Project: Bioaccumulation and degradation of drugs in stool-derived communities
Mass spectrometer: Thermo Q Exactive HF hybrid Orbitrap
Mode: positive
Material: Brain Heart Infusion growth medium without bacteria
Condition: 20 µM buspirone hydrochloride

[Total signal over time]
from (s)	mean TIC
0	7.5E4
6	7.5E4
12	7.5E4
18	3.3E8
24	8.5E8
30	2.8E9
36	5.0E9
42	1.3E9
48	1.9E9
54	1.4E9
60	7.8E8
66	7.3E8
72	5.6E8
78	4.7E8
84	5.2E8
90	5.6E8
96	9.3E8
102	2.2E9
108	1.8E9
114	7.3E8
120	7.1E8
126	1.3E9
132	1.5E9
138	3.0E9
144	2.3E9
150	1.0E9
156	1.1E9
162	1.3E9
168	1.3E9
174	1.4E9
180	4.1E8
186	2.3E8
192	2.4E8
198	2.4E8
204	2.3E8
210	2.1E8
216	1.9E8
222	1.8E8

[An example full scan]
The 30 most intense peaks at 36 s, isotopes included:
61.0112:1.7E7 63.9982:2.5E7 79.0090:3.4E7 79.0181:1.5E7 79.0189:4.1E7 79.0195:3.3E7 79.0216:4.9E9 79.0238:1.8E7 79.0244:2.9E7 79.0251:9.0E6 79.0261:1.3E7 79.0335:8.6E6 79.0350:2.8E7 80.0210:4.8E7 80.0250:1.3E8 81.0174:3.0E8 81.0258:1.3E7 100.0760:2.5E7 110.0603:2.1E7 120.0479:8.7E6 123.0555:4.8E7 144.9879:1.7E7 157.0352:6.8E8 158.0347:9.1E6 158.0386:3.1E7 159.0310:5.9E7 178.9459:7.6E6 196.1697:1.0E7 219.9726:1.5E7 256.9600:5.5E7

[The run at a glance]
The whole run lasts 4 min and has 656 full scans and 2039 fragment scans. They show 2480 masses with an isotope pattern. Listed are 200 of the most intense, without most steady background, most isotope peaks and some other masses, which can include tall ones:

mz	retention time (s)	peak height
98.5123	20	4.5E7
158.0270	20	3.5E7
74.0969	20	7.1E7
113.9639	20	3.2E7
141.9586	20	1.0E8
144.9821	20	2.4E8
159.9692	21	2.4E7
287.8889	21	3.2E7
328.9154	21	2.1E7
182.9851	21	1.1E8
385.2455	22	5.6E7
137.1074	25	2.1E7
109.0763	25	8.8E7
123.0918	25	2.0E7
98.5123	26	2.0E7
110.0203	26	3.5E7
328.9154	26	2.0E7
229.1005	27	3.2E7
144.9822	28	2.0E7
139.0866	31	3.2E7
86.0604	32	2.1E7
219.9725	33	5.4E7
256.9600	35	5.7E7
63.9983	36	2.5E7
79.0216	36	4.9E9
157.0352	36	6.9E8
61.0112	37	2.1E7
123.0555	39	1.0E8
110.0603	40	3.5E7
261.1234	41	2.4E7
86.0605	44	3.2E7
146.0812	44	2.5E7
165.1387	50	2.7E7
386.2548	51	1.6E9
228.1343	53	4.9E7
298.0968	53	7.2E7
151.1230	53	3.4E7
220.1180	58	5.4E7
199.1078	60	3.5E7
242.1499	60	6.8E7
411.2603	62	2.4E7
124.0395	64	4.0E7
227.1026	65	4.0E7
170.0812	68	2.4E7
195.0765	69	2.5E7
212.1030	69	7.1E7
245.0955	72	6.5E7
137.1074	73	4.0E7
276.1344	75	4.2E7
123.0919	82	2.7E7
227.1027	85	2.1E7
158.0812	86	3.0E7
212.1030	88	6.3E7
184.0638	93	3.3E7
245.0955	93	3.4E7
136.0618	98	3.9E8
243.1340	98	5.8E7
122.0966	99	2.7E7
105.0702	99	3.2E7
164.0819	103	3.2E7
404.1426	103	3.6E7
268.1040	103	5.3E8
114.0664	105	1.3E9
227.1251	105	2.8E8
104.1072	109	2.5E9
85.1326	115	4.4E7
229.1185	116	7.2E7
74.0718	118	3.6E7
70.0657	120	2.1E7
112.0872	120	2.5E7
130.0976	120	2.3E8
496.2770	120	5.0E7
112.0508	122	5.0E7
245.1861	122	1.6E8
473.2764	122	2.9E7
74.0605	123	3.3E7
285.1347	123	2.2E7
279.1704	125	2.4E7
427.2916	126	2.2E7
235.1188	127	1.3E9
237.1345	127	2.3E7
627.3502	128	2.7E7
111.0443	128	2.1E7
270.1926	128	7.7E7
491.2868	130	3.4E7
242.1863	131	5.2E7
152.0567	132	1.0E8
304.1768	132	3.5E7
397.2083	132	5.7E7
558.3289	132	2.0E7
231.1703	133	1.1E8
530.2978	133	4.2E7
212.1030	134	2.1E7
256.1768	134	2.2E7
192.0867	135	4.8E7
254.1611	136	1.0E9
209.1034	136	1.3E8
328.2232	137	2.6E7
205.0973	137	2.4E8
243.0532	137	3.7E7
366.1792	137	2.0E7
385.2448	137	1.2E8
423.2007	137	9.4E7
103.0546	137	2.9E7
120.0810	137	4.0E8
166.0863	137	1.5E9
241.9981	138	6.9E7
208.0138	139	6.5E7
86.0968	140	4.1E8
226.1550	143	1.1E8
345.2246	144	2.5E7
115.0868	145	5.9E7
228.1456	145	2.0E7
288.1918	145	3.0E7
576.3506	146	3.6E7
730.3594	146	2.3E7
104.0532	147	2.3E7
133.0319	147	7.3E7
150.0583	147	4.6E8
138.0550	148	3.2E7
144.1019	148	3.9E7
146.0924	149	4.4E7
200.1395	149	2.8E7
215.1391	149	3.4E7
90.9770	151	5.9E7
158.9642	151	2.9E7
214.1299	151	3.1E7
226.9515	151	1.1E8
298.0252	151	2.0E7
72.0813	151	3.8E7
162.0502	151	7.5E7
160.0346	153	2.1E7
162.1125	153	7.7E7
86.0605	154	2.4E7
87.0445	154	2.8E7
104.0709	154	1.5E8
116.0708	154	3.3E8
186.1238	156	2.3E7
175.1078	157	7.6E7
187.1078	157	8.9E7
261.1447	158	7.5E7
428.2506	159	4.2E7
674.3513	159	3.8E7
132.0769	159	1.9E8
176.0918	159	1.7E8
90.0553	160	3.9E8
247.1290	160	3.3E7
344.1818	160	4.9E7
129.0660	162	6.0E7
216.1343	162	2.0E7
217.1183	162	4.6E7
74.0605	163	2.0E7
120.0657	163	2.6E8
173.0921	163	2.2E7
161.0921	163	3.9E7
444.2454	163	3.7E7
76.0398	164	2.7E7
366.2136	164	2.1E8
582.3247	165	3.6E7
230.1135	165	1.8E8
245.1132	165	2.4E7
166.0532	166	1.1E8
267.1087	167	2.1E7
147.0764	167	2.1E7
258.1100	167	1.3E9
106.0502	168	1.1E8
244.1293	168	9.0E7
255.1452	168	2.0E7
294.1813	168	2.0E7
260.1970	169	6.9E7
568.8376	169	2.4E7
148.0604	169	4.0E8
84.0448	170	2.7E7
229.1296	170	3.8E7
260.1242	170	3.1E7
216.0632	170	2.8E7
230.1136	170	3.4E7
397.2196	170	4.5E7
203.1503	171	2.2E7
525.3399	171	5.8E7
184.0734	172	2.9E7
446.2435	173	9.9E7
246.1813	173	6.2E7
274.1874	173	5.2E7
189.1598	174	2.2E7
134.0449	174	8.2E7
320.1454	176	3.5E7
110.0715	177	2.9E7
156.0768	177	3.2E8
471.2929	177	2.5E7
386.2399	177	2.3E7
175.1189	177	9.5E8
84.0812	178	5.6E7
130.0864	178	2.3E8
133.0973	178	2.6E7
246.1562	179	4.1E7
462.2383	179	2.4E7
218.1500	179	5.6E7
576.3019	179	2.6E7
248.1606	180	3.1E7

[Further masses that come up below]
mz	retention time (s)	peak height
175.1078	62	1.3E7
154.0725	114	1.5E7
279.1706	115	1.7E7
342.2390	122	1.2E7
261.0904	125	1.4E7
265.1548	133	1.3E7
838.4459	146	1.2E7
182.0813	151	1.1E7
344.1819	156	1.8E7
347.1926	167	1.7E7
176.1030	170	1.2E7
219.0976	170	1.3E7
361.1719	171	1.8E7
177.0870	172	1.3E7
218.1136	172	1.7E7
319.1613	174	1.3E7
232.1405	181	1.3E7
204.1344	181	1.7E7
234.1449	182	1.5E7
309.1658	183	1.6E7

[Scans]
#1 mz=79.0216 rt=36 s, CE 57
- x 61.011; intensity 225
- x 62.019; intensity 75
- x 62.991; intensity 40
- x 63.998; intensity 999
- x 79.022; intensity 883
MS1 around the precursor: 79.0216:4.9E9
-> C2H6OS, seen as [M+H]+; assigned to Dimethyl sulfoxide, C[S+](C)[O-]. Confidence 0.90.
Peaks: 79.022 C2H7OS+ precursor; 62.991 CH3OS+ loss of CH4; 61.011 C2H5S+ loss of H2O
Candidates for C2H6OS [M+H]+, with the chance of each: Dimethyl sulfoxide, C[S+](C)[O-] (0.90); other (0.10)

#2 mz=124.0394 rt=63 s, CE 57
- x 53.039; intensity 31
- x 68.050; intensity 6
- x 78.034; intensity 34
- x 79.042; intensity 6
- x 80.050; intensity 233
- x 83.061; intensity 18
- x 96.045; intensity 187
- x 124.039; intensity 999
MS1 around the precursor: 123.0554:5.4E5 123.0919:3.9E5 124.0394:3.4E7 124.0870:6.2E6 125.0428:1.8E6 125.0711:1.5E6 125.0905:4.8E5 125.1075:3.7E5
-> Putatively nicotinic acid (C6H5NO2, [M+H]+): O=C(O)c1cccnc1 The spectrum does not separate it from Isonicotinic acid (O=C(O)c1ccncc1). Class: Organoheterocyclic compounds / Pyridines and derivatives.
Peaks: 124.039 C6H6NO2+ precursor; 96.045 C5H6NO+ loss of CO; 80.050 C5H6N+ loss of CO2; 78.034 C5H4N+ loss of CH2O2; 68.050 C4H6N+ loss of C2O2; 53.039 C4H5+ loss of C2HNO2

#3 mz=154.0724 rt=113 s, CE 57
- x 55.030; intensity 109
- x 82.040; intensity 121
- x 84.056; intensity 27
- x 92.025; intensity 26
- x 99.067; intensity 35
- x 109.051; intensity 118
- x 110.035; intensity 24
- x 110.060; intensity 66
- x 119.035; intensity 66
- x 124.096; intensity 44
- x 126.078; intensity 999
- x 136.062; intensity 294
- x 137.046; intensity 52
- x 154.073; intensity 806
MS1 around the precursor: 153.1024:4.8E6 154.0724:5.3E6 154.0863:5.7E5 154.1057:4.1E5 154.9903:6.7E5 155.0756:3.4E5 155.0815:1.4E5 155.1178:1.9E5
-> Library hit: Nc1ncnc(N)c1NC=O; C5H7N5O; [M+H]+.
Peaks: 154.073 C5H8N5O+ precursor; 137.046 C5H5N4O+ loss of NH3; 136.062 C5H6N5+ loss of H2O; 119.035 C5H3N4+ loss of H2O + NH3; 110.035 C4H4N3O+ loss of CH4N2; 109.051 C4H5N4+ loss of CH3NO; 92.025 C4H2N3+ loss of CH6N2O; 84.056 C3H6N3+ loss of C2H2N2O; 82.040 C3H4N3+ loss of C2H4N2O; 55.030 C2H3N2+ loss of C3H5N3O

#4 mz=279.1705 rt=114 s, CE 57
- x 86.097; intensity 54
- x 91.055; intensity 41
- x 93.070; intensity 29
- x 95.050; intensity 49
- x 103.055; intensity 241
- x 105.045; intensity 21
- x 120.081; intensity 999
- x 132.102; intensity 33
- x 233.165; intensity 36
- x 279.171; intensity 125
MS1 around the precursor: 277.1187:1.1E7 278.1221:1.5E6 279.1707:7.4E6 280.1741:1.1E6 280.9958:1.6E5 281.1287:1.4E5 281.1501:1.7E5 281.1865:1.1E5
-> Tentatively 2-[[(2S)-2-amino-3-phenylpropanoyl]amino]hexanoic acid, CCCCC(NC(=O)C(N)Cc1ccccc1)C(=O)O or a related isomer (C15H22N2O3, [M+H]+). Confidence 0.52.
Peaks: 279.171 C15H23N2O3+ precursor; 120.081 C8H10N+ loss of C7H13NO3; 103.055 C8H7+ loss of C7H16N2O3; 95.050 C6H7O+ loss of C9H16N2O2; 91.055 C7H7+ loss of C8H16N2O3; 86.097 C5H12N+ loss of C10H11NO3

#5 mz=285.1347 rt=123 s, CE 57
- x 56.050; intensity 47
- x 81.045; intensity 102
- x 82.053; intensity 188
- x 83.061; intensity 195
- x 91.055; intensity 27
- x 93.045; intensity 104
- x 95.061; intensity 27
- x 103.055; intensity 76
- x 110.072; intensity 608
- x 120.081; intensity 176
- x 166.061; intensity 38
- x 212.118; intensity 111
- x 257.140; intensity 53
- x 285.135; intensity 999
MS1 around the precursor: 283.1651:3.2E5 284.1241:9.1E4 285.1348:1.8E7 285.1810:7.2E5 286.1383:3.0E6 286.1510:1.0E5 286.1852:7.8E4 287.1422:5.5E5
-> Tentatively CYCLO(-HIS-PHE), O=C1NC(Cc2cnc[nH]2)C(=O)NC1Cc1ccccc1 or a related isomer (C15H16N4O2, [M+H]+). Confidence 0.70. Class: Carboxylic acids and derivatives.
Peaks: 285.135 C15H17N4O2+ precursor; 257.140 C14H17N4O+ loss of CO; 212.118 C13H14N3+ loss of C2H3NO2; 166.061 C7H8N3O2+ loss of C8H9N; 120.081 C8H10N+ loss of C7H7N3O2; 110.072 C5H8N3+ loss of C10H9NO2; 103.055 C8H7+ loss of C7H10N4O2; 95.061 C5H7N2+ loss of C10H10N2O2; 93.045 C5H5N2+ loss of C10H12N2O2; 91.055 C7H7+ loss of C8H10N4O2; 83.061 C4H7N2+; 81.045 C4H5N2+; 56.050 C3H6N+

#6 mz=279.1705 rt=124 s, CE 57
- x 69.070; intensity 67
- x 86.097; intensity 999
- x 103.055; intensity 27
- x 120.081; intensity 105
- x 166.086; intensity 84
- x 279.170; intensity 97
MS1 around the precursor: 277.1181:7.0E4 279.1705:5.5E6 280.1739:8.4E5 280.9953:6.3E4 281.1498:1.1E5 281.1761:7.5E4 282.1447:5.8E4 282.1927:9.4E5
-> Tentatively H-Leu-Phe-OH, CC(C)CC(N)C(=O)NC(Cc1ccccc1)C(=O)O or a related isomer (C15H22N2O3, [M+H]+). Confidence 0.52. Class: Carboxylic acids and derivatives.
Peaks: 279.170 C15H23N2O3+ precursor; 166.086 C9H12NO2+ loss of C6H11NO; 120.081 C8H10N+ loss of C7H13NO3; 86.097 C5H12N+ loss of C10H11NO3; 69.070 C5H9+

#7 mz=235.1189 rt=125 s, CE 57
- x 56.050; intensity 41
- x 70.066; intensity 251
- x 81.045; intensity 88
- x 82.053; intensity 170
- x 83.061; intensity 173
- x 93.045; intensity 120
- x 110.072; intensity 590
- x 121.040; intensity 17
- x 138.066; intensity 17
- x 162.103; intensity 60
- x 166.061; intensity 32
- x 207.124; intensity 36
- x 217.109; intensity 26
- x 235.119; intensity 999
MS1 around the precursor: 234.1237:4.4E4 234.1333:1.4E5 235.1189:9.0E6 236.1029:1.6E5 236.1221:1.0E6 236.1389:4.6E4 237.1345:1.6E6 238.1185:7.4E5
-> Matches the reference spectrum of Cyclo(his-pro). Formula C11H14N4O2, ion [M+H]+, structure O=C1NC(Cc2cnc[nH]2)C(=O)N2CCCC12.
Peaks: 235.119 C11H15N4O2+ precursor; 217.109 C11H13N4O+ loss of H2O; 207.124 C10H15N4O+ loss of CO; 166.061 C7H8N3O2+ loss of C4H7N; 162.103 C9H12N3+ loss of C2H3NO2; 138.066 C6H8N3O+ loss of C5H7NO; 121.040 C6H5N2O+ loss of C5H10N2O; 110.072 C5H8N3+ histidine immonium; 93.045 C5H5N2+ loss of C6H10N2O2; 83.061 C4H7N2+ (*Cc1cnc[nH]1); 81.045 C4H5N2+ (*Cc1cnc[nH]1); 70.066 C4H8N+ pyrrolinium (proline/pyrrolidine immonium); 56.050 C3H6N+ loss of C8H9N3O2

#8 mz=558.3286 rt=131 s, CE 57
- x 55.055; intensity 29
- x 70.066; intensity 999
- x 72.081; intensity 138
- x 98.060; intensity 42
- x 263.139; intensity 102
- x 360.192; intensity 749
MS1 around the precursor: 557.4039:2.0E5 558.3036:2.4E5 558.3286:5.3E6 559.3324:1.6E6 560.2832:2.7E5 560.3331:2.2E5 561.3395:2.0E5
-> Likely CC(C)C(N)C(=O)NC(C(=O)N1CCCC1C(=O)N1CCCC1C(=O)NC(Cc1ccccc1)C(=O)O)C(C)C or a close isomer (C29H43N5O6, [M+H]+). Confidence 0.78. Class: Polypeptides.
Peaks: 360.192 C19H26N3O4+ loss of C10H18N2O2; 263.139 C14H19N2O3+; 98.060 C5H8NO+; 72.081 C4H10N+; 70.066 C4H8N+

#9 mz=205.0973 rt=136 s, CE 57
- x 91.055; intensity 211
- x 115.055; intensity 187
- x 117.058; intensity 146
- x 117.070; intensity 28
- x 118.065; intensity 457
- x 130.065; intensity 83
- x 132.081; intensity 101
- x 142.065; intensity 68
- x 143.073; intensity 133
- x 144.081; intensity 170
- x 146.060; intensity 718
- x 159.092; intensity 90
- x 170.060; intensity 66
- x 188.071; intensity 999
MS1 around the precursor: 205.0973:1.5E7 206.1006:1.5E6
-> Neutral formula C11H12N2O2 ([M+H]+); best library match Tryptophan, SMILES NC(Cc1c[nH]c2ccccc12)C(=O)O. (Indoles and derivatives).
Peaks: 188.071 C11H10NO2+ loss of NH3; 170.060 C11H8NO+ loss of H2O + NH3; 159.092 C10H11N2+ tryptophan immonium; 146.060 C9H8NO+ loss of C2H5NO; 144.081 C10H10N+ loss of CH3NO2; 143.073 C10H9N+•; 142.065 C10H8N+ loss of CH5NO2; 132.081 C9H10N+ (*Cc1c[nH]c2ccccc12); 130.065 C9H8N+ indolylmethyl (quinolinium); 118.065 C8H8N+ (*c1c[nH]c2ccccc12); 117.070 C9H9+ loss of C2H4N2O2; 117.058 C8H7N+•; 115.055 C9H7+ loss of C2H6N2O2; 91.055 C7H7+ loss of C4H6N2O2

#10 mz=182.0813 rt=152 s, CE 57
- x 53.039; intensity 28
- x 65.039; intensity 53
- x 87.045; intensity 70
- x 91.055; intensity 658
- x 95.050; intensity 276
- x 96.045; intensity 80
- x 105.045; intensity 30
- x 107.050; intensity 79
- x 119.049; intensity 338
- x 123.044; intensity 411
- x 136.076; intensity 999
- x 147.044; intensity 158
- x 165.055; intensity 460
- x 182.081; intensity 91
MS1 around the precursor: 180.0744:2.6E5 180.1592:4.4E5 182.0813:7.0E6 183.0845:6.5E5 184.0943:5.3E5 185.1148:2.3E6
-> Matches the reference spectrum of Tyrosine. Formula C9H11NO3, ion [M+H]+, structure NC(Cc1ccc(O)cc1)C(=O)O. Stereochemistry is not determined. Class: Organic acids and derivatives / Carboxylic acids and derivatives.
Peaks: 182.081 C9H12NO3+ precursor; 165.055 C9H9O3+ loss of NH3; 147.044 C9H7O2+ loss of H2O + NH3; 136.076 C8H10NO+ loss of CH2O2; 123.044 C7H7O2+ loss of C2H5NO; 119.049 C8H7O+ loss of CH5NO2; 107.050 C7H7O+ loss of C2H5NO2; 95.050 C6H7O+ loss of C3H5NO2; 91.055 C7H7+ loss of C2H5NO3; 65.039 C5H5+ loss of C4H7NO3; 53.039 C4H5+ loss of C5H7NO3

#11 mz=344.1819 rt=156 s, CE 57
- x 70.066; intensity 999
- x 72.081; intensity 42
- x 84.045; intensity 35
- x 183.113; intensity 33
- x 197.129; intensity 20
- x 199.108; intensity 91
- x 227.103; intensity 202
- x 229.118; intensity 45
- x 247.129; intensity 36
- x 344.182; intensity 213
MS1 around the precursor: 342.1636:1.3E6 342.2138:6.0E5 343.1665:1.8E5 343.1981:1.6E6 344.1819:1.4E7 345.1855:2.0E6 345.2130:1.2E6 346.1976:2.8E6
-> Likely Pro-Glu-Val, CC(C)C(NC(=O)C(CCC(=O)O)NC(=O)C1CCCN1)C(=O)O or a close isomer (C15H25N3O6, [M+H]+). Confidence 0.77.
Peaks: 344.182 C15H26N3O6+ precursor; 229.118 C10H17N2O4+ loss of C5H9NO2; 227.103 C10H15N2O4+ loss of C5H11NO2; 199.108 C9H15N2O3+ loss of C6H11NO3; 72.081 C4H10N+; 70.066 C4H8N+

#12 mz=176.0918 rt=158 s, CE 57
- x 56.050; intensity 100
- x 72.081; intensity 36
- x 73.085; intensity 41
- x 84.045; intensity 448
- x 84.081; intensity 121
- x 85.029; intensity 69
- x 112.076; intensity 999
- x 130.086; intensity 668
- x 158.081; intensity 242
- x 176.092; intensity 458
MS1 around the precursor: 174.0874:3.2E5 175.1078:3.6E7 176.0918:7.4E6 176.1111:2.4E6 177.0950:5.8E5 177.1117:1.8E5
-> C7H13NO4, [M+H]+, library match (level 2). SMILES C(CC(NCC)C(=O)O)C(=O)O.
Peaks: 176.092 C7H14NO4+ precursor; 158.081 C7H12NO3+ loss of H2O; 130.086 C6H12NO2+ loss of CH2O2; 112.076 C6H10NO+ loss of CH2O2 + H2O; 85.029 C4H5O2+ loss of C3H9NO2; 84.081 C5H10N+ loss of C2H4O4; 84.045 C4H6NO+ loss of C3H8O3

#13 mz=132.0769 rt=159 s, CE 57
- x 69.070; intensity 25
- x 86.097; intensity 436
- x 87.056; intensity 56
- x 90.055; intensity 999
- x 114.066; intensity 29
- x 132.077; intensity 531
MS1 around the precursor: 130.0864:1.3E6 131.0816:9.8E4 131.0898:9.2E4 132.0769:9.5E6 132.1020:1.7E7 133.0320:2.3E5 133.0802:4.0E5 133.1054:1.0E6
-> [M+H]+ of C4H9N3O2, probably Creatine, CN(CC(=O)O)C(=N)N. Confidence 0.88. Class: Carboxylic acids and derivatives. The spectrum may be mixed.
Peaks: 132.077 C4H10N3O2+ precursor; 90.055 C3H8NO2+ loss of CH2N2; 87.056 C3H7N2O+ loss of CH3NO
Candidates for C4H9N3O2 [M+H]+, with the chance of each: Creatine, CN(CC(=O)O)C(=N)N (0.88); other (0.12)

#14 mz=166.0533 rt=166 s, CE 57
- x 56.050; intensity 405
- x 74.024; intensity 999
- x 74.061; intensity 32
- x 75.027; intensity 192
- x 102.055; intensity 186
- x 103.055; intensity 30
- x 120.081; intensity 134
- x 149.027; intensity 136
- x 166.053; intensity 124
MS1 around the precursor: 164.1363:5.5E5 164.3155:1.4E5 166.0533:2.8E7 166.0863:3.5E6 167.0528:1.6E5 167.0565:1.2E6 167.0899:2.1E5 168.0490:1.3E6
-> Methionine sulfoxide, C5H11NO3S, [M+H]+, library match (level 2). SMILES CS(=O)CCC(N)C(=O)O. Compound class: Carboxylic acids and derivatives.
Peaks: 166.053 C5H12NO3S+ precursor; 149.027 C5H9O3S+ loss of NH3; 102.055 C4H8NO2+ (*CCC(N)C(=O)O); 74.061 C3H8NO+ loss of C2H4O2S; 74.024 C2H4NO2+ loss of C3H8OS; 56.050 C3H6N+ loss of C2H6O3S

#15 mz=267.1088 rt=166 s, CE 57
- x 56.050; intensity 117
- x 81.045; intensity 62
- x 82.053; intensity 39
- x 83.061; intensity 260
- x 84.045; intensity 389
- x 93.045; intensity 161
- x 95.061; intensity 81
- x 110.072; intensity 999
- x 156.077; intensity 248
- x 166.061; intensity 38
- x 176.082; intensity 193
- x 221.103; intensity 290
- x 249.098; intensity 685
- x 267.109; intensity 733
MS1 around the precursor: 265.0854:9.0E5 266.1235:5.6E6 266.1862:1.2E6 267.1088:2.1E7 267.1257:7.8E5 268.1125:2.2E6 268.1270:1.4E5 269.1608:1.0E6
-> Tentatively O=C1CCC(C(=O)NC(Cc2cnc[nH]2)C(=O)O)N1 or a related isomer (C11H14N4O4, [M+H]+). Confidence 0.62. Class: Carboxylic acids and derivatives.
Peaks: 267.109 C11H15N4O4+ precursor; 249.098 C11H13N4O3+ loss of H2O; 221.103 C10H13N4O2+ loss of CH2O2; 176.082 C9H10N3O+ loss of C2H5NO3; 156.077 C6H10N3O2+ loss of C5H5NO2; 110.072 C5H8N3+ loss of C6H7NO4; 95.061 C5H7N2+ loss of C6H8N2O4; 93.045 C5H5N2+ loss of C6H10N2O4; 84.045 C4H6NO+ loss of C7H9N3O3; 83.061 C4H7N2+ loss of C7H8N2O4; 81.045 C4H5N2+ loss of C7H10N2O4; 56.050 C3H6N+

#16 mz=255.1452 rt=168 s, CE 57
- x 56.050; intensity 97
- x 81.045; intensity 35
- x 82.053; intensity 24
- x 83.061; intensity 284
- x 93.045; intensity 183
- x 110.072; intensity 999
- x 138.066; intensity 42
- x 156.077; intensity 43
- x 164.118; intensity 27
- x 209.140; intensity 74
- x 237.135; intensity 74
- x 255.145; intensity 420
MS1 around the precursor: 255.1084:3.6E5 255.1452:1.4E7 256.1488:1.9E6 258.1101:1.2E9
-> [M+H]+ of C11H18N4O3. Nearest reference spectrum histidyl-dl-valine, CC(C)C(NC(=O)C(N)Cc1cnc[nH]1)C(=O)O; the fit is partial, so an isomer is as likely. Class: Carboxylic acids and derivatives.
Peaks: 255.145 C11H19N4O3+ precursor; 237.135 C11H17N4O2+ loss of H2O; 209.140 C10H17N4O+ loss of CH2O2; 164.118 C9H14N3+ loss of C2H5NO3; 156.077 C6H10N3O2+ loss of C5H9NO; 138.066 C6H8N3O+ loss of C5H11NO2; 110.072 C5H8N3+ loss of C6H11NO3; 93.045 C5H5N2+ loss of C6H14N2O3; 83.061 C4H7N2+ loss of C7H12N2O3

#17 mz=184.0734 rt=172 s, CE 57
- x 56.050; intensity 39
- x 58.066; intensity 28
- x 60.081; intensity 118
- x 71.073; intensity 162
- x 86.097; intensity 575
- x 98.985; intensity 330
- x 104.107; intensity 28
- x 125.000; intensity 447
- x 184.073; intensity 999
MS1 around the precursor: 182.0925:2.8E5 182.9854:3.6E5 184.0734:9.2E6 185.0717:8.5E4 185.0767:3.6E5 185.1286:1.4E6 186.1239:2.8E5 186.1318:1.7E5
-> [M]+, C5H15NO4P, C[N+](C)(C)CCOP(=O)(O)O, Phosphocholine [level 2].
Peaks: 184.073 C5H15NO4P+ precursor; 125.000 C2H6O4P+ loss of C3H9N; 104.107 C5H14NO+ choline; 98.985 H4O4P+ loss of C5H11N; 86.097 C5H12N+ loss of H3PO4; 60.081 C3H10N+ protonated trimethylamine; 58.066 C3H8N+ dimethyliminium; 56.050 C3H6N+

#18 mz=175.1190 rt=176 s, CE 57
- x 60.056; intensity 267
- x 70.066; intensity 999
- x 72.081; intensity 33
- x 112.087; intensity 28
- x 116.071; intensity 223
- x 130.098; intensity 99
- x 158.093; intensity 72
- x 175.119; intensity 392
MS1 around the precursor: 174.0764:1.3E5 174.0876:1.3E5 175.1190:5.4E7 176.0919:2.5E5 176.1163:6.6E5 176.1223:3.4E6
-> Neutral formula C6H14N4O2 ([M+H]+); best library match Arginine, SMILES N=C(N)NCCCC(N)C(=O)O. Belongs to Carboxylic acids and derivatives.
Peaks: 175.119 C6H15N4O2+ precursor; 158.093 C6H12N3O2+ loss of NH3; 130.098 C5H12N3O+ loss of CH3NO; 116.071 C5H10NO2+ (*CCCC(N)C(=O)O); 112.087 C5H10N3+ loss of CH5NO2; 72.081 C4H10N+ loss of C2H5N3O2; 70.066 C4H8N+ loss of C2H7N3O2

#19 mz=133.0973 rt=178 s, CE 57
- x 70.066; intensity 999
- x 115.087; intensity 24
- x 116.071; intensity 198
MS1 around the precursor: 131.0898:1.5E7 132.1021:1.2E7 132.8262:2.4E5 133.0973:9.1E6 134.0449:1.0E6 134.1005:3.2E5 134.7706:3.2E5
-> [M+H]+ of C5H12N2O2, probably Ornithine, NCCCC(N)C(=O)O. Confidence 0.83. Class: Carboxylic acids and derivatives.
Peaks: 116.071 C5H10NO2+ loss of NH3; 70.066 C4H8N+ loss of CH5NO2
Candidates for C5H12N2O2 [M+H]+, with the chance of each: Ornithine, NCCCC(N)C(=O)O (0.83); other (0.17)

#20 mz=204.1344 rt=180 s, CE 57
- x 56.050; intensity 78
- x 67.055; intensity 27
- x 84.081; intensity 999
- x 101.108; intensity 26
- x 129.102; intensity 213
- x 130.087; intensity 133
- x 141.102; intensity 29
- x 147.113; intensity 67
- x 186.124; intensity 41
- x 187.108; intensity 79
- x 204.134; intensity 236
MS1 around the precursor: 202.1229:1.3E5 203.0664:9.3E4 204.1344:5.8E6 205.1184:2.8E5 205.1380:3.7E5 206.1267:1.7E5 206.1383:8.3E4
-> Tentatively GK dipeptide, NCCCCC(NC(=O)CN)C(=O)O or a related isomer (C8H17N3O3, [M+H]+). Confidence 0.52.
Peaks: 204.134 C8H18N3O3+ precursor; 187.108 C8H15N2O3+ loss of NH3; 186.124 C8H16N3O2+ loss of H2O; 147.113 C6H15N2O2+ loss of C2H3NO; 130.087 C6H12NO2+ loss of C2H6N2O; 129.102 C6H13N2O+ loss of C2H5NO2; 84.081 C5H10N+ loss of C3H8N2O3; 56.050 C3H6N+ loss of C5H12N2O3

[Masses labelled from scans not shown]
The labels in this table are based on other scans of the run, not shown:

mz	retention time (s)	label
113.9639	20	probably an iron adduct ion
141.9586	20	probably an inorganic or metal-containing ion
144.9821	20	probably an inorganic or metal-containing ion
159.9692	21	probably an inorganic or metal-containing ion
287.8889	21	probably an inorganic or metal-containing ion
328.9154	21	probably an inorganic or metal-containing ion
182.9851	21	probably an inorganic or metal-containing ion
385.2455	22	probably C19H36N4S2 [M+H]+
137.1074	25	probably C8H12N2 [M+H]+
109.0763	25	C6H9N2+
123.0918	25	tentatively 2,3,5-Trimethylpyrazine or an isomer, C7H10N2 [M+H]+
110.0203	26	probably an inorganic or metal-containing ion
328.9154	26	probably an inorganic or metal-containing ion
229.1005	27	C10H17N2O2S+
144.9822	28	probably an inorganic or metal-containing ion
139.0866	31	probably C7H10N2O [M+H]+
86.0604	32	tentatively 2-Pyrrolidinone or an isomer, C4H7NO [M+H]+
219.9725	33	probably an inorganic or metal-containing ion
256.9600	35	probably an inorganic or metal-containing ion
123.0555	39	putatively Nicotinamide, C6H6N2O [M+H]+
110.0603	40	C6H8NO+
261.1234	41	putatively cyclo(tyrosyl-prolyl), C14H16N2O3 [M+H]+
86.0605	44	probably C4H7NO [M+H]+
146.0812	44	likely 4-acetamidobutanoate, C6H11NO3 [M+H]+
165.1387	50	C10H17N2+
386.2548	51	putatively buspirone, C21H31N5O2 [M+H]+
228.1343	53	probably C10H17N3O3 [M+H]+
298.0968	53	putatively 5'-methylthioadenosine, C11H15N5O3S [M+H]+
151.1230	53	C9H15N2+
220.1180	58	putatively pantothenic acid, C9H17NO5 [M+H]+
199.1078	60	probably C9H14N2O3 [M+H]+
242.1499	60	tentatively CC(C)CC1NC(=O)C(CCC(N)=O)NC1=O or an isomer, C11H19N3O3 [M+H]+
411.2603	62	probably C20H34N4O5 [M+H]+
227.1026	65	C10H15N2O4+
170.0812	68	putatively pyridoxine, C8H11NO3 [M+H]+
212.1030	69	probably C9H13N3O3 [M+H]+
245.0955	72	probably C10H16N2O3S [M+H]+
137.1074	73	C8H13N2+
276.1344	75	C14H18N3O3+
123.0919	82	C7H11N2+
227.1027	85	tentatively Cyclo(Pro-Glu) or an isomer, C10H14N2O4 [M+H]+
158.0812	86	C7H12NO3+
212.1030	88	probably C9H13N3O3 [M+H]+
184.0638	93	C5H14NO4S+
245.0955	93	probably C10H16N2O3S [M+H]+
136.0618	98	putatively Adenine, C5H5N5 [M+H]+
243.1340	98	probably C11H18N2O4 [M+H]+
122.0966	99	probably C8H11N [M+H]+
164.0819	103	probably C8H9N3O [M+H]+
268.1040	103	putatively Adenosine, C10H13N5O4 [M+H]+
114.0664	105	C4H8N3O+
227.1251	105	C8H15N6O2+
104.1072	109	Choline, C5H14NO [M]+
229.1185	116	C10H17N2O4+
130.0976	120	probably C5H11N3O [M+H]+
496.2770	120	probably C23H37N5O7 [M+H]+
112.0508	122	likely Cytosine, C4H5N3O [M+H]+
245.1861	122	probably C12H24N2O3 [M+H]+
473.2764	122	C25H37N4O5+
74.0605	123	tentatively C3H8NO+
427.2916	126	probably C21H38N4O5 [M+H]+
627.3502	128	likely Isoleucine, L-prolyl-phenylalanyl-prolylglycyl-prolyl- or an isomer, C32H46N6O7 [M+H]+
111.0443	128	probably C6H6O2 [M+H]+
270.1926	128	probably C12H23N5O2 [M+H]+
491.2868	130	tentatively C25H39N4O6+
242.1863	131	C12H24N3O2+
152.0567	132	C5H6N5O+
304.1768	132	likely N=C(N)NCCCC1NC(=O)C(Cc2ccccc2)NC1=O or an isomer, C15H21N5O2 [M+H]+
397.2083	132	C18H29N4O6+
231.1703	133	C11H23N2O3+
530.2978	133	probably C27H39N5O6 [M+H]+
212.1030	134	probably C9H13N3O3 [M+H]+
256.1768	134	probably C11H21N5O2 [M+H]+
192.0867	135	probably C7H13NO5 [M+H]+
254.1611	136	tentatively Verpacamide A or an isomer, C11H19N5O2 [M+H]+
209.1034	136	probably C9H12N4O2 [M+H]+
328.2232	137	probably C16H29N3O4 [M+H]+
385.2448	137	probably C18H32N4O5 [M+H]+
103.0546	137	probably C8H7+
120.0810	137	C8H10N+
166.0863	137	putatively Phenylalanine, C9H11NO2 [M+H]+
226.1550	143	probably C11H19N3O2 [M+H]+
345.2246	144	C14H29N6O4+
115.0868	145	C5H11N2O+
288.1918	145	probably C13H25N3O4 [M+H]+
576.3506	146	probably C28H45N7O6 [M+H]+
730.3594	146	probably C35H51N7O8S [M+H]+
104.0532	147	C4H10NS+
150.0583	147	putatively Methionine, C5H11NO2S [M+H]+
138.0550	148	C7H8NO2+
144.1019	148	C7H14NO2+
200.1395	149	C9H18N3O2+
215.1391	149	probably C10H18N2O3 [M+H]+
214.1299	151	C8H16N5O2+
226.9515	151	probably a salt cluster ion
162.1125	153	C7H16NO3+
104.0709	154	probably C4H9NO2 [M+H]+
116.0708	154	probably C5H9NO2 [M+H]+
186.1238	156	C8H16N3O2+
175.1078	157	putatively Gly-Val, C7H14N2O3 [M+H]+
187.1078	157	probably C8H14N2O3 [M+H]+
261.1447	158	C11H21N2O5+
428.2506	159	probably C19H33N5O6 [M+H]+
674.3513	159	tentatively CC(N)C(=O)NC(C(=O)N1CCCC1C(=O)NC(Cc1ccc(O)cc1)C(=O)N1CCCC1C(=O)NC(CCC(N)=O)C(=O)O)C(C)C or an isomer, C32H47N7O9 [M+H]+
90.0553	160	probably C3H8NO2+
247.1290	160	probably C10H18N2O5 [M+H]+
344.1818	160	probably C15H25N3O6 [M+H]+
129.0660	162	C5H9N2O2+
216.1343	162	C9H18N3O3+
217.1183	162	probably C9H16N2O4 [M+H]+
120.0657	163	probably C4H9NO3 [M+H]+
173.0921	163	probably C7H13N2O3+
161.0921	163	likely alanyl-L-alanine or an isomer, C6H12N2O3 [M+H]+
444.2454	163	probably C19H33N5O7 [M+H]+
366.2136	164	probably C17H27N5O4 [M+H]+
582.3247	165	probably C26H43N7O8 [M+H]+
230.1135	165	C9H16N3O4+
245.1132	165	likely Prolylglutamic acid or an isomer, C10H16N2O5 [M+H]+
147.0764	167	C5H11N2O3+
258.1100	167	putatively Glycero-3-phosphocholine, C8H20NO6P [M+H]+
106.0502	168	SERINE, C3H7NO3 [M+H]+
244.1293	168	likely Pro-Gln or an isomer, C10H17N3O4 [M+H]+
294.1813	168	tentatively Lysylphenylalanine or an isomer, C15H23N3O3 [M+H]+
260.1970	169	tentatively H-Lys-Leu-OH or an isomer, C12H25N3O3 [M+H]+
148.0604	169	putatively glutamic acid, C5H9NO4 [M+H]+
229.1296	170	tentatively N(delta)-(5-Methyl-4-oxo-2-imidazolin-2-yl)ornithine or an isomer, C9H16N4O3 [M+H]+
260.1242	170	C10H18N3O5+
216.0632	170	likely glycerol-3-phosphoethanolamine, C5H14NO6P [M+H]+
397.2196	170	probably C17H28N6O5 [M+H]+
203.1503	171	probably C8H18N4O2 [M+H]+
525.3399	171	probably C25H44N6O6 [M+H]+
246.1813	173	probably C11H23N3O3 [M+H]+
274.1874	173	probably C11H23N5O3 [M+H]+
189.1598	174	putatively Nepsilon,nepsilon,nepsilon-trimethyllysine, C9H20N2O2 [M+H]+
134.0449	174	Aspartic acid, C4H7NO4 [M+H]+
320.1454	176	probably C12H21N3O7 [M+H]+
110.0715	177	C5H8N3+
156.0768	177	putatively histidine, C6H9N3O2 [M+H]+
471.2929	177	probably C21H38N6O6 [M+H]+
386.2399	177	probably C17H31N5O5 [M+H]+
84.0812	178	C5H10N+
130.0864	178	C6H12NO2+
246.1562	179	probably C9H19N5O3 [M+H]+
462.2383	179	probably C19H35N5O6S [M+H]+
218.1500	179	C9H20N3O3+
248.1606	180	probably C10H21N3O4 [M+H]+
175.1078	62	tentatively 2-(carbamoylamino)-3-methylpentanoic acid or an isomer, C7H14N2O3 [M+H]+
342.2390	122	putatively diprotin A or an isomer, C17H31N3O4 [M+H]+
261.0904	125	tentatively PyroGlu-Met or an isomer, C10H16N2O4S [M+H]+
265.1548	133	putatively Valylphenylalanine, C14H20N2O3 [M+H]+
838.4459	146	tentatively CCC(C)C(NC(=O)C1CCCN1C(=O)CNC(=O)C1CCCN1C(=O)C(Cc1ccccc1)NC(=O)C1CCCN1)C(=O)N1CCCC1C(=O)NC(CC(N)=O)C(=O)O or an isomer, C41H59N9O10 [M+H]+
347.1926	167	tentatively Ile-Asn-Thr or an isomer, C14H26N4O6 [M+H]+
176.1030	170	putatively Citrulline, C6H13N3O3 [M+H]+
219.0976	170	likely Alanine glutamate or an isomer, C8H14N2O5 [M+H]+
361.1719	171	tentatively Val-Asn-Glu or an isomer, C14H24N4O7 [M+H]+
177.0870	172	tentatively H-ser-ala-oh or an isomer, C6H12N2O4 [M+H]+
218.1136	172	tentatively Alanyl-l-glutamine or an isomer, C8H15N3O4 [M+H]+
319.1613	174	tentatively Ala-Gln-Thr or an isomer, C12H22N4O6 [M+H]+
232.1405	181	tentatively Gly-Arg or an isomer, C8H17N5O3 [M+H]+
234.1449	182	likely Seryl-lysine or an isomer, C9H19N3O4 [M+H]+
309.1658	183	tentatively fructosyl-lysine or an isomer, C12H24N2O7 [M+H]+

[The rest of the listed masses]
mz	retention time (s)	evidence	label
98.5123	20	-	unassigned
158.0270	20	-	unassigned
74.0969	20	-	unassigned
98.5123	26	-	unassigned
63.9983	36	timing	probably an in-source fragment of the molecule that gives 79.0216 (Dimethyl sulfoxide), usually a lab contaminant
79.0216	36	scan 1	Dimethyl sulfoxide, C2H6OS [M+H]+, usually a lab contaminant
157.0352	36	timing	probably [2M+H]+ of the molecule that gives 79.0216 (Dimethyl sulfoxide), usually a lab contaminant
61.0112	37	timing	probably [M+H-H2O]+ of the molecule that gives 79.0216 (Dimethyl sulfoxide), usually a lab contaminant
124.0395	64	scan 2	putatively nicotinic acid or an isomer, C6H5NO2 [M+H]+
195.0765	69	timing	probably [M+H-NH3]+ of the molecule that gives 212.1030 (C9H13N3O3)
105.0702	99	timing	probably [M+H-NH3]+ of the molecule that gives 122.0966 (C8H11N)
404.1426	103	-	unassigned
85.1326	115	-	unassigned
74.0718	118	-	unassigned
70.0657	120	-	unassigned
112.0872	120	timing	probably [M+H-H2O]+ of the molecule that gives 130.0976 (C5H11N3O)
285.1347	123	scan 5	tentatively CYCLO(-HIS-PHE) or an isomer, C15H16N4O2 [M+H]+
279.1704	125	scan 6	tentatively H-Leu-Phe-OH or an isomer, C15H22N2O3 [M+H]+
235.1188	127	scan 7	putatively Cyclo(his-pro), C11H14N4O2 [M+H]+
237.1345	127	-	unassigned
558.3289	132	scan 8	likely CC(C)C(N)C(=O)NC(C(=O)N1CCCC1C(=O)N1CCCC1C(=O)NC(Cc1ccccc1)C(=O)O)C(C)C or an isomer, C29H43N5O6 [M+H]+
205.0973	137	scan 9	putatively Tryptophan, C11H12N2O2 [M+H]+
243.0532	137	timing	probably [M+K]+ of the molecule that gives 205.0973 (putatively Tryptophan)
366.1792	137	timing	probably [M+K]+ of the molecule that gives 328.2232 (C16H29N3O4)
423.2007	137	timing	probably [M+K]+ of the molecule that gives 385.2448 (C18H32N4O5)
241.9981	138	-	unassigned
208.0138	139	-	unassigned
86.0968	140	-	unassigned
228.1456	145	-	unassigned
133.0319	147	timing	probably [M+H-NH3]+ of the molecule that gives 150.0583 (putatively Methionine)
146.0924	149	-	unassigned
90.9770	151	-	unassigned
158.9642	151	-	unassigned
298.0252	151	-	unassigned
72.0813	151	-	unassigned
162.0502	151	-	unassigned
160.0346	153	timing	probably [M+2Na-H]+ of the molecule that gives 116.0708 (C5H9NO2)
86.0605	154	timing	probably [M+H-H2O]+ of the molecule that gives 104.0709 (C4H9NO2)
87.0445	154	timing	probably [M+H-NH3]+ of the molecule that gives 104.0709 (C4H9NO2)
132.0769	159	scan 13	likely Creatine, C4H9N3O2 [M+H]+ (the spectrum may be mixed)
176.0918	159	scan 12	putatively CCNC(CCC(=O)O)C(=O)O, C7H13NO4 [M+H]+
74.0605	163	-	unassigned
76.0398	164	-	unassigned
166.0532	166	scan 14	putatively Methionine sulfoxide, C5H11NO3S [M+H]+
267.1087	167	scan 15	tentatively O=C1CCC(C(=O)NC(Cc2cnc[nH]2)C(=O)O)N1 or an isomer, C11H14N4O4 [M+H]+
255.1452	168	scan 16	tentatively histidyl-dl-valine or an isomer, C11H18N4O3 [M+H]+
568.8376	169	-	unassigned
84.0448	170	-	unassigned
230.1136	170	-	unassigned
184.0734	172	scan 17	putatively Phosphocholine, C5H15NO4P [M]+
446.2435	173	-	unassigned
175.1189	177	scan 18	putatively Arginine, C6H14N4O2 [M+H]+
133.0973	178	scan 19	likely Ornithine, C5H12N2O2 [M+H]+
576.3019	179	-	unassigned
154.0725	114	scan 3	putatively Nc1ncnc(N)c1NC=O, C5H7N5O [M+H]+
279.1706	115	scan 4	tentatively 2-[[(2S)-2-amino-3-phenylpropanoyl]amino]hexanoic acid or an isomer, C15H22N2O3 [M+H]+
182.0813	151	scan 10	putatively Tyrosine, C9H11NO3 [M+H]+
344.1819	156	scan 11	likely Pro-Glu-Val or an isomer, C15H25N3O6 [M+H]+
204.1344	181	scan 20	tentatively GK dipeptide or an isomer, C8H17N3O3 [M+H]+

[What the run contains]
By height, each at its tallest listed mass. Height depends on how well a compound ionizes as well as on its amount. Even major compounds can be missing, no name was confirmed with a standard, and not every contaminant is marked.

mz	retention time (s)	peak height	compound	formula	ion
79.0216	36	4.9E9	Dimethyl sulfoxide, usually a lab contaminant	C2H6OS	[M+H]+
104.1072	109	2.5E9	Choline	C5H14NO	[M]+
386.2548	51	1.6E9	putatively buspirone	C21H31N5O2	[M+H]+
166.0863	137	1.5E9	putatively Phenylalanine	C9H11NO2	[M+H]+
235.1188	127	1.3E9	putatively Cyclo(his-pro)	C11H14N4O2	[M+H]+
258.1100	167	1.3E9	putatively Glycero-3-phosphocholine	C8H20NO6P	[M+H]+
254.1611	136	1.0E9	tentatively Verpacamide A or an isomer	C11H19N5O2	[M+H]+
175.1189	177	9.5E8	putatively Arginine	C6H14N4O2	[M+H]+
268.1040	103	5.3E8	putatively Adenosine	C10H13N5O4	[M+H]+
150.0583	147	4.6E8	putatively Methionine	C5H11NO2S	[M+H]+
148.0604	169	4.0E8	putatively glutamic acid	C5H9NO4	[M+H]+
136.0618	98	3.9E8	putatively Adenine	C5H5N5	[M+H]+
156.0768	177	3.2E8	putatively histidine	C6H9N3O2	[M+H]+
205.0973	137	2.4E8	putatively Tryptophan	C11H12N2O2	[M+H]+
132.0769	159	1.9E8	likely Creatine (the spectrum may be mixed)	C4H9N3O2	[M+H]+
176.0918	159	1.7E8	putatively CCNC(CCC(=O)O)C(=O)O	C7H13NO4	[M+H]+
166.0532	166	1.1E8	putatively Methionine sulfoxide	C5H11NO3S	[M+H]+
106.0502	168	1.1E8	SERINE	C3H7NO3	[M+H]+
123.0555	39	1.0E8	putatively Nicotinamide	C6H6N2O	[M+H]+
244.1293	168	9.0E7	likely Pro-Gln or an isomer	C10H17N3O4	[M+H]+
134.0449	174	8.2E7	Aspartic acid	C4H7NO4	[M+H]+
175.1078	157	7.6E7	putatively Gly-Val	C7H14N2O3	[M+H]+
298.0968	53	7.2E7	putatively 5'-methylthioadenosine	C11H15N5O3S	[M+H]+
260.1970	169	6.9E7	tentatively H-Lys-Leu-OH or an isomer	C12H25N3O3	[M+H]+
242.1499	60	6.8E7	tentatively CC(C)CC1NC(=O)C(CCC(N)=O)NC1=O or an isomer	C11H19N3O3	[M+H]+
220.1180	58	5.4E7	putatively pantothenic acid	C9H17NO5	[M+H]+
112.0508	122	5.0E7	likely Cytosine	C4H5N3O	[M+H]+
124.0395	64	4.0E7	putatively nicotinic acid or an isomer	C6H5NO2	[M+H]+
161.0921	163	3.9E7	likely alanyl-L-alanine or an isomer	C6H12N2O3	[M+H]+
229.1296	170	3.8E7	tentatively N(delta)-(5-Methyl-4-oxo-2-imidazolin-2-yl)ornithine or an isomer	C9H16N4O3	[M+H]+
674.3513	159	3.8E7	tentatively CC(N)C(=O)NC(C(=O)N1CCCC1C(=O)NC(Cc1ccc(O)cc1)C(=O)N1CCCC1C(=O)NC(CCC(N)=O)C(=O)O)C(C)C or an isomer	C32H47N7O9	[M+H]+
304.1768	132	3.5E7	likely N=C(N)NCCCC1NC(=O)C(Cc2ccccc2)NC1=O or an isomer	C15H21N5O2	[M+H]+
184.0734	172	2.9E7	putatively Phosphocholine	C5H15NO4P	[M]+
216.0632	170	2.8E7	likely glycerol-3-phosphoethanolamine	C5H14NO6P	[M+H]+
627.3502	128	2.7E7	likely Isoleucine, L-prolyl-phenylalanyl-prolylglycyl-prolyl- or an isomer	C32H46N6O7	[M+H]+
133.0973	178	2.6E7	likely Ornithine	C5H12N2O2	[M+H]+
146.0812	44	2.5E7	likely 4-acetamidobutanoate	C6H11NO3	[M+H]+
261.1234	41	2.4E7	putatively cyclo(tyrosyl-prolyl)	C14H16N2O3	[M+H]+
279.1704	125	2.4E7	tentatively H-Leu-Phe-OH or an isomer	C15H22N2O3	[M+H]+
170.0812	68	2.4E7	putatively pyridoxine	C8H11NO3	[M+H]+
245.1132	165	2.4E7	likely Prolylglutamic acid or an isomer	C10H16N2O5	[M+H]+
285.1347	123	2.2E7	tentatively CYCLO(-HIS-PHE) or an isomer	C15H16N4O2	[M+H]+
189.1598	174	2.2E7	putatively Nepsilon,nepsilon,nepsilon-trimethyllysine	C9H20N2O2	[M+H]+
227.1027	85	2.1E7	tentatively Cyclo(Pro-Glu) or an isomer	C10H14N2O4	[M+H]+
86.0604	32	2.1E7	tentatively 2-Pyrrolidinone or an isomer	C4H7NO	[M+H]+
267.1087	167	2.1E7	tentatively O=C1CCC(C(=O)NC(Cc2cnc[nH]2)C(=O)O)N1 or an isomer	C11H14N4O4	[M+H]+
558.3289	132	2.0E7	likely CC(C)C(N)C(=O)NC(C(=O)N1CCCC1C(=O)N1CCCC1C(=O)NC(Cc1ccccc1)C(=O)O)C(C)C or an isomer	C29H43N5O6	[M+H]+
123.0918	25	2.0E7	tentatively 2,3,5-Trimethylpyrazine or an isomer	C7H10N2	[M+H]+
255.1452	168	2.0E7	tentatively histidyl-dl-valine or an isomer	C11H18N4O3	[M+H]+
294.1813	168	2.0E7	tentatively Lysylphenylalanine or an isomer	C15H23N3O3	[M+H]+
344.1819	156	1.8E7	likely Pro-Glu-Val or an isomer	C15H25N3O6	[M+H]+
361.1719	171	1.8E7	tentatively Val-Asn-Glu or an isomer	C14H24N4O7	[M+H]+
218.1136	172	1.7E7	tentatively Alanyl-l-glutamine or an isomer	C8H15N3O4	[M+H]+
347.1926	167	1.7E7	tentatively Ile-Asn-Thr or an isomer	C14H26N4O6	[M+H]+
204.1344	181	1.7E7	tentatively GK dipeptide or an isomer	C8H17N3O3	[M+H]+
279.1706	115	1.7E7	tentatively 2-[[(2S)-2-amino-3-phenylpropanoyl]amino]hexanoic acid or an isomer	C15H22N2O3	[M+H]+
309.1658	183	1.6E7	tentatively fructosyl-lysine or an isomer	C12H24N2O7	[M+H]+
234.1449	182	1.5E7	likely Seryl-lysine or an isomer	C9H19N3O4	[M+H]+
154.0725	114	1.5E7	putatively Nc1ncnc(N)c1NC=O	C5H7N5O	[M+H]+
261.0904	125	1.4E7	tentatively PyroGlu-Met or an isomer	C10H16N2O4S	[M+H]+
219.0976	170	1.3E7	likely Alanine glutamate or an isomer	C8H14N2O5	[M+H]+
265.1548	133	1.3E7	putatively Valylphenylalanine	C14H20N2O3	[M+H]+
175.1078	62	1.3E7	tentatively 2-(carbamoylamino)-3-methylpentanoic acid or an isomer	C7H14N2O3	[M+H]+
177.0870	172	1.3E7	tentatively H-ser-ala-oh or an isomer	C6H12N2O4	[M+H]+
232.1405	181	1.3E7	tentatively Gly-Arg or an isomer	C8H17N5O3	[M+H]+
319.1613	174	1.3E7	tentatively Ala-Gln-Thr or an isomer	C12H22N4O6	[M+H]+
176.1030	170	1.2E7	putatively Citrulline	C6H13N3O3	[M+H]+
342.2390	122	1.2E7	putatively diprotin A or an isomer	C17H31N3O4	[M+H]+
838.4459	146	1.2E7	tentatively CCC(C)C(NC(=O)C1CCCN1C(=O)CNC(=O)C1CCCN1C(=O)C(Cc1ccccc1)NC(=O)C1CCCN1)C(=O)N1CCCC1C(=O)NC(CC(N)=O)C(=O)O or an isomer	C41H59N9O10	[M+H]+
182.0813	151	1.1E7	putatively Tyrosine	C9H11NO3	[M+H]+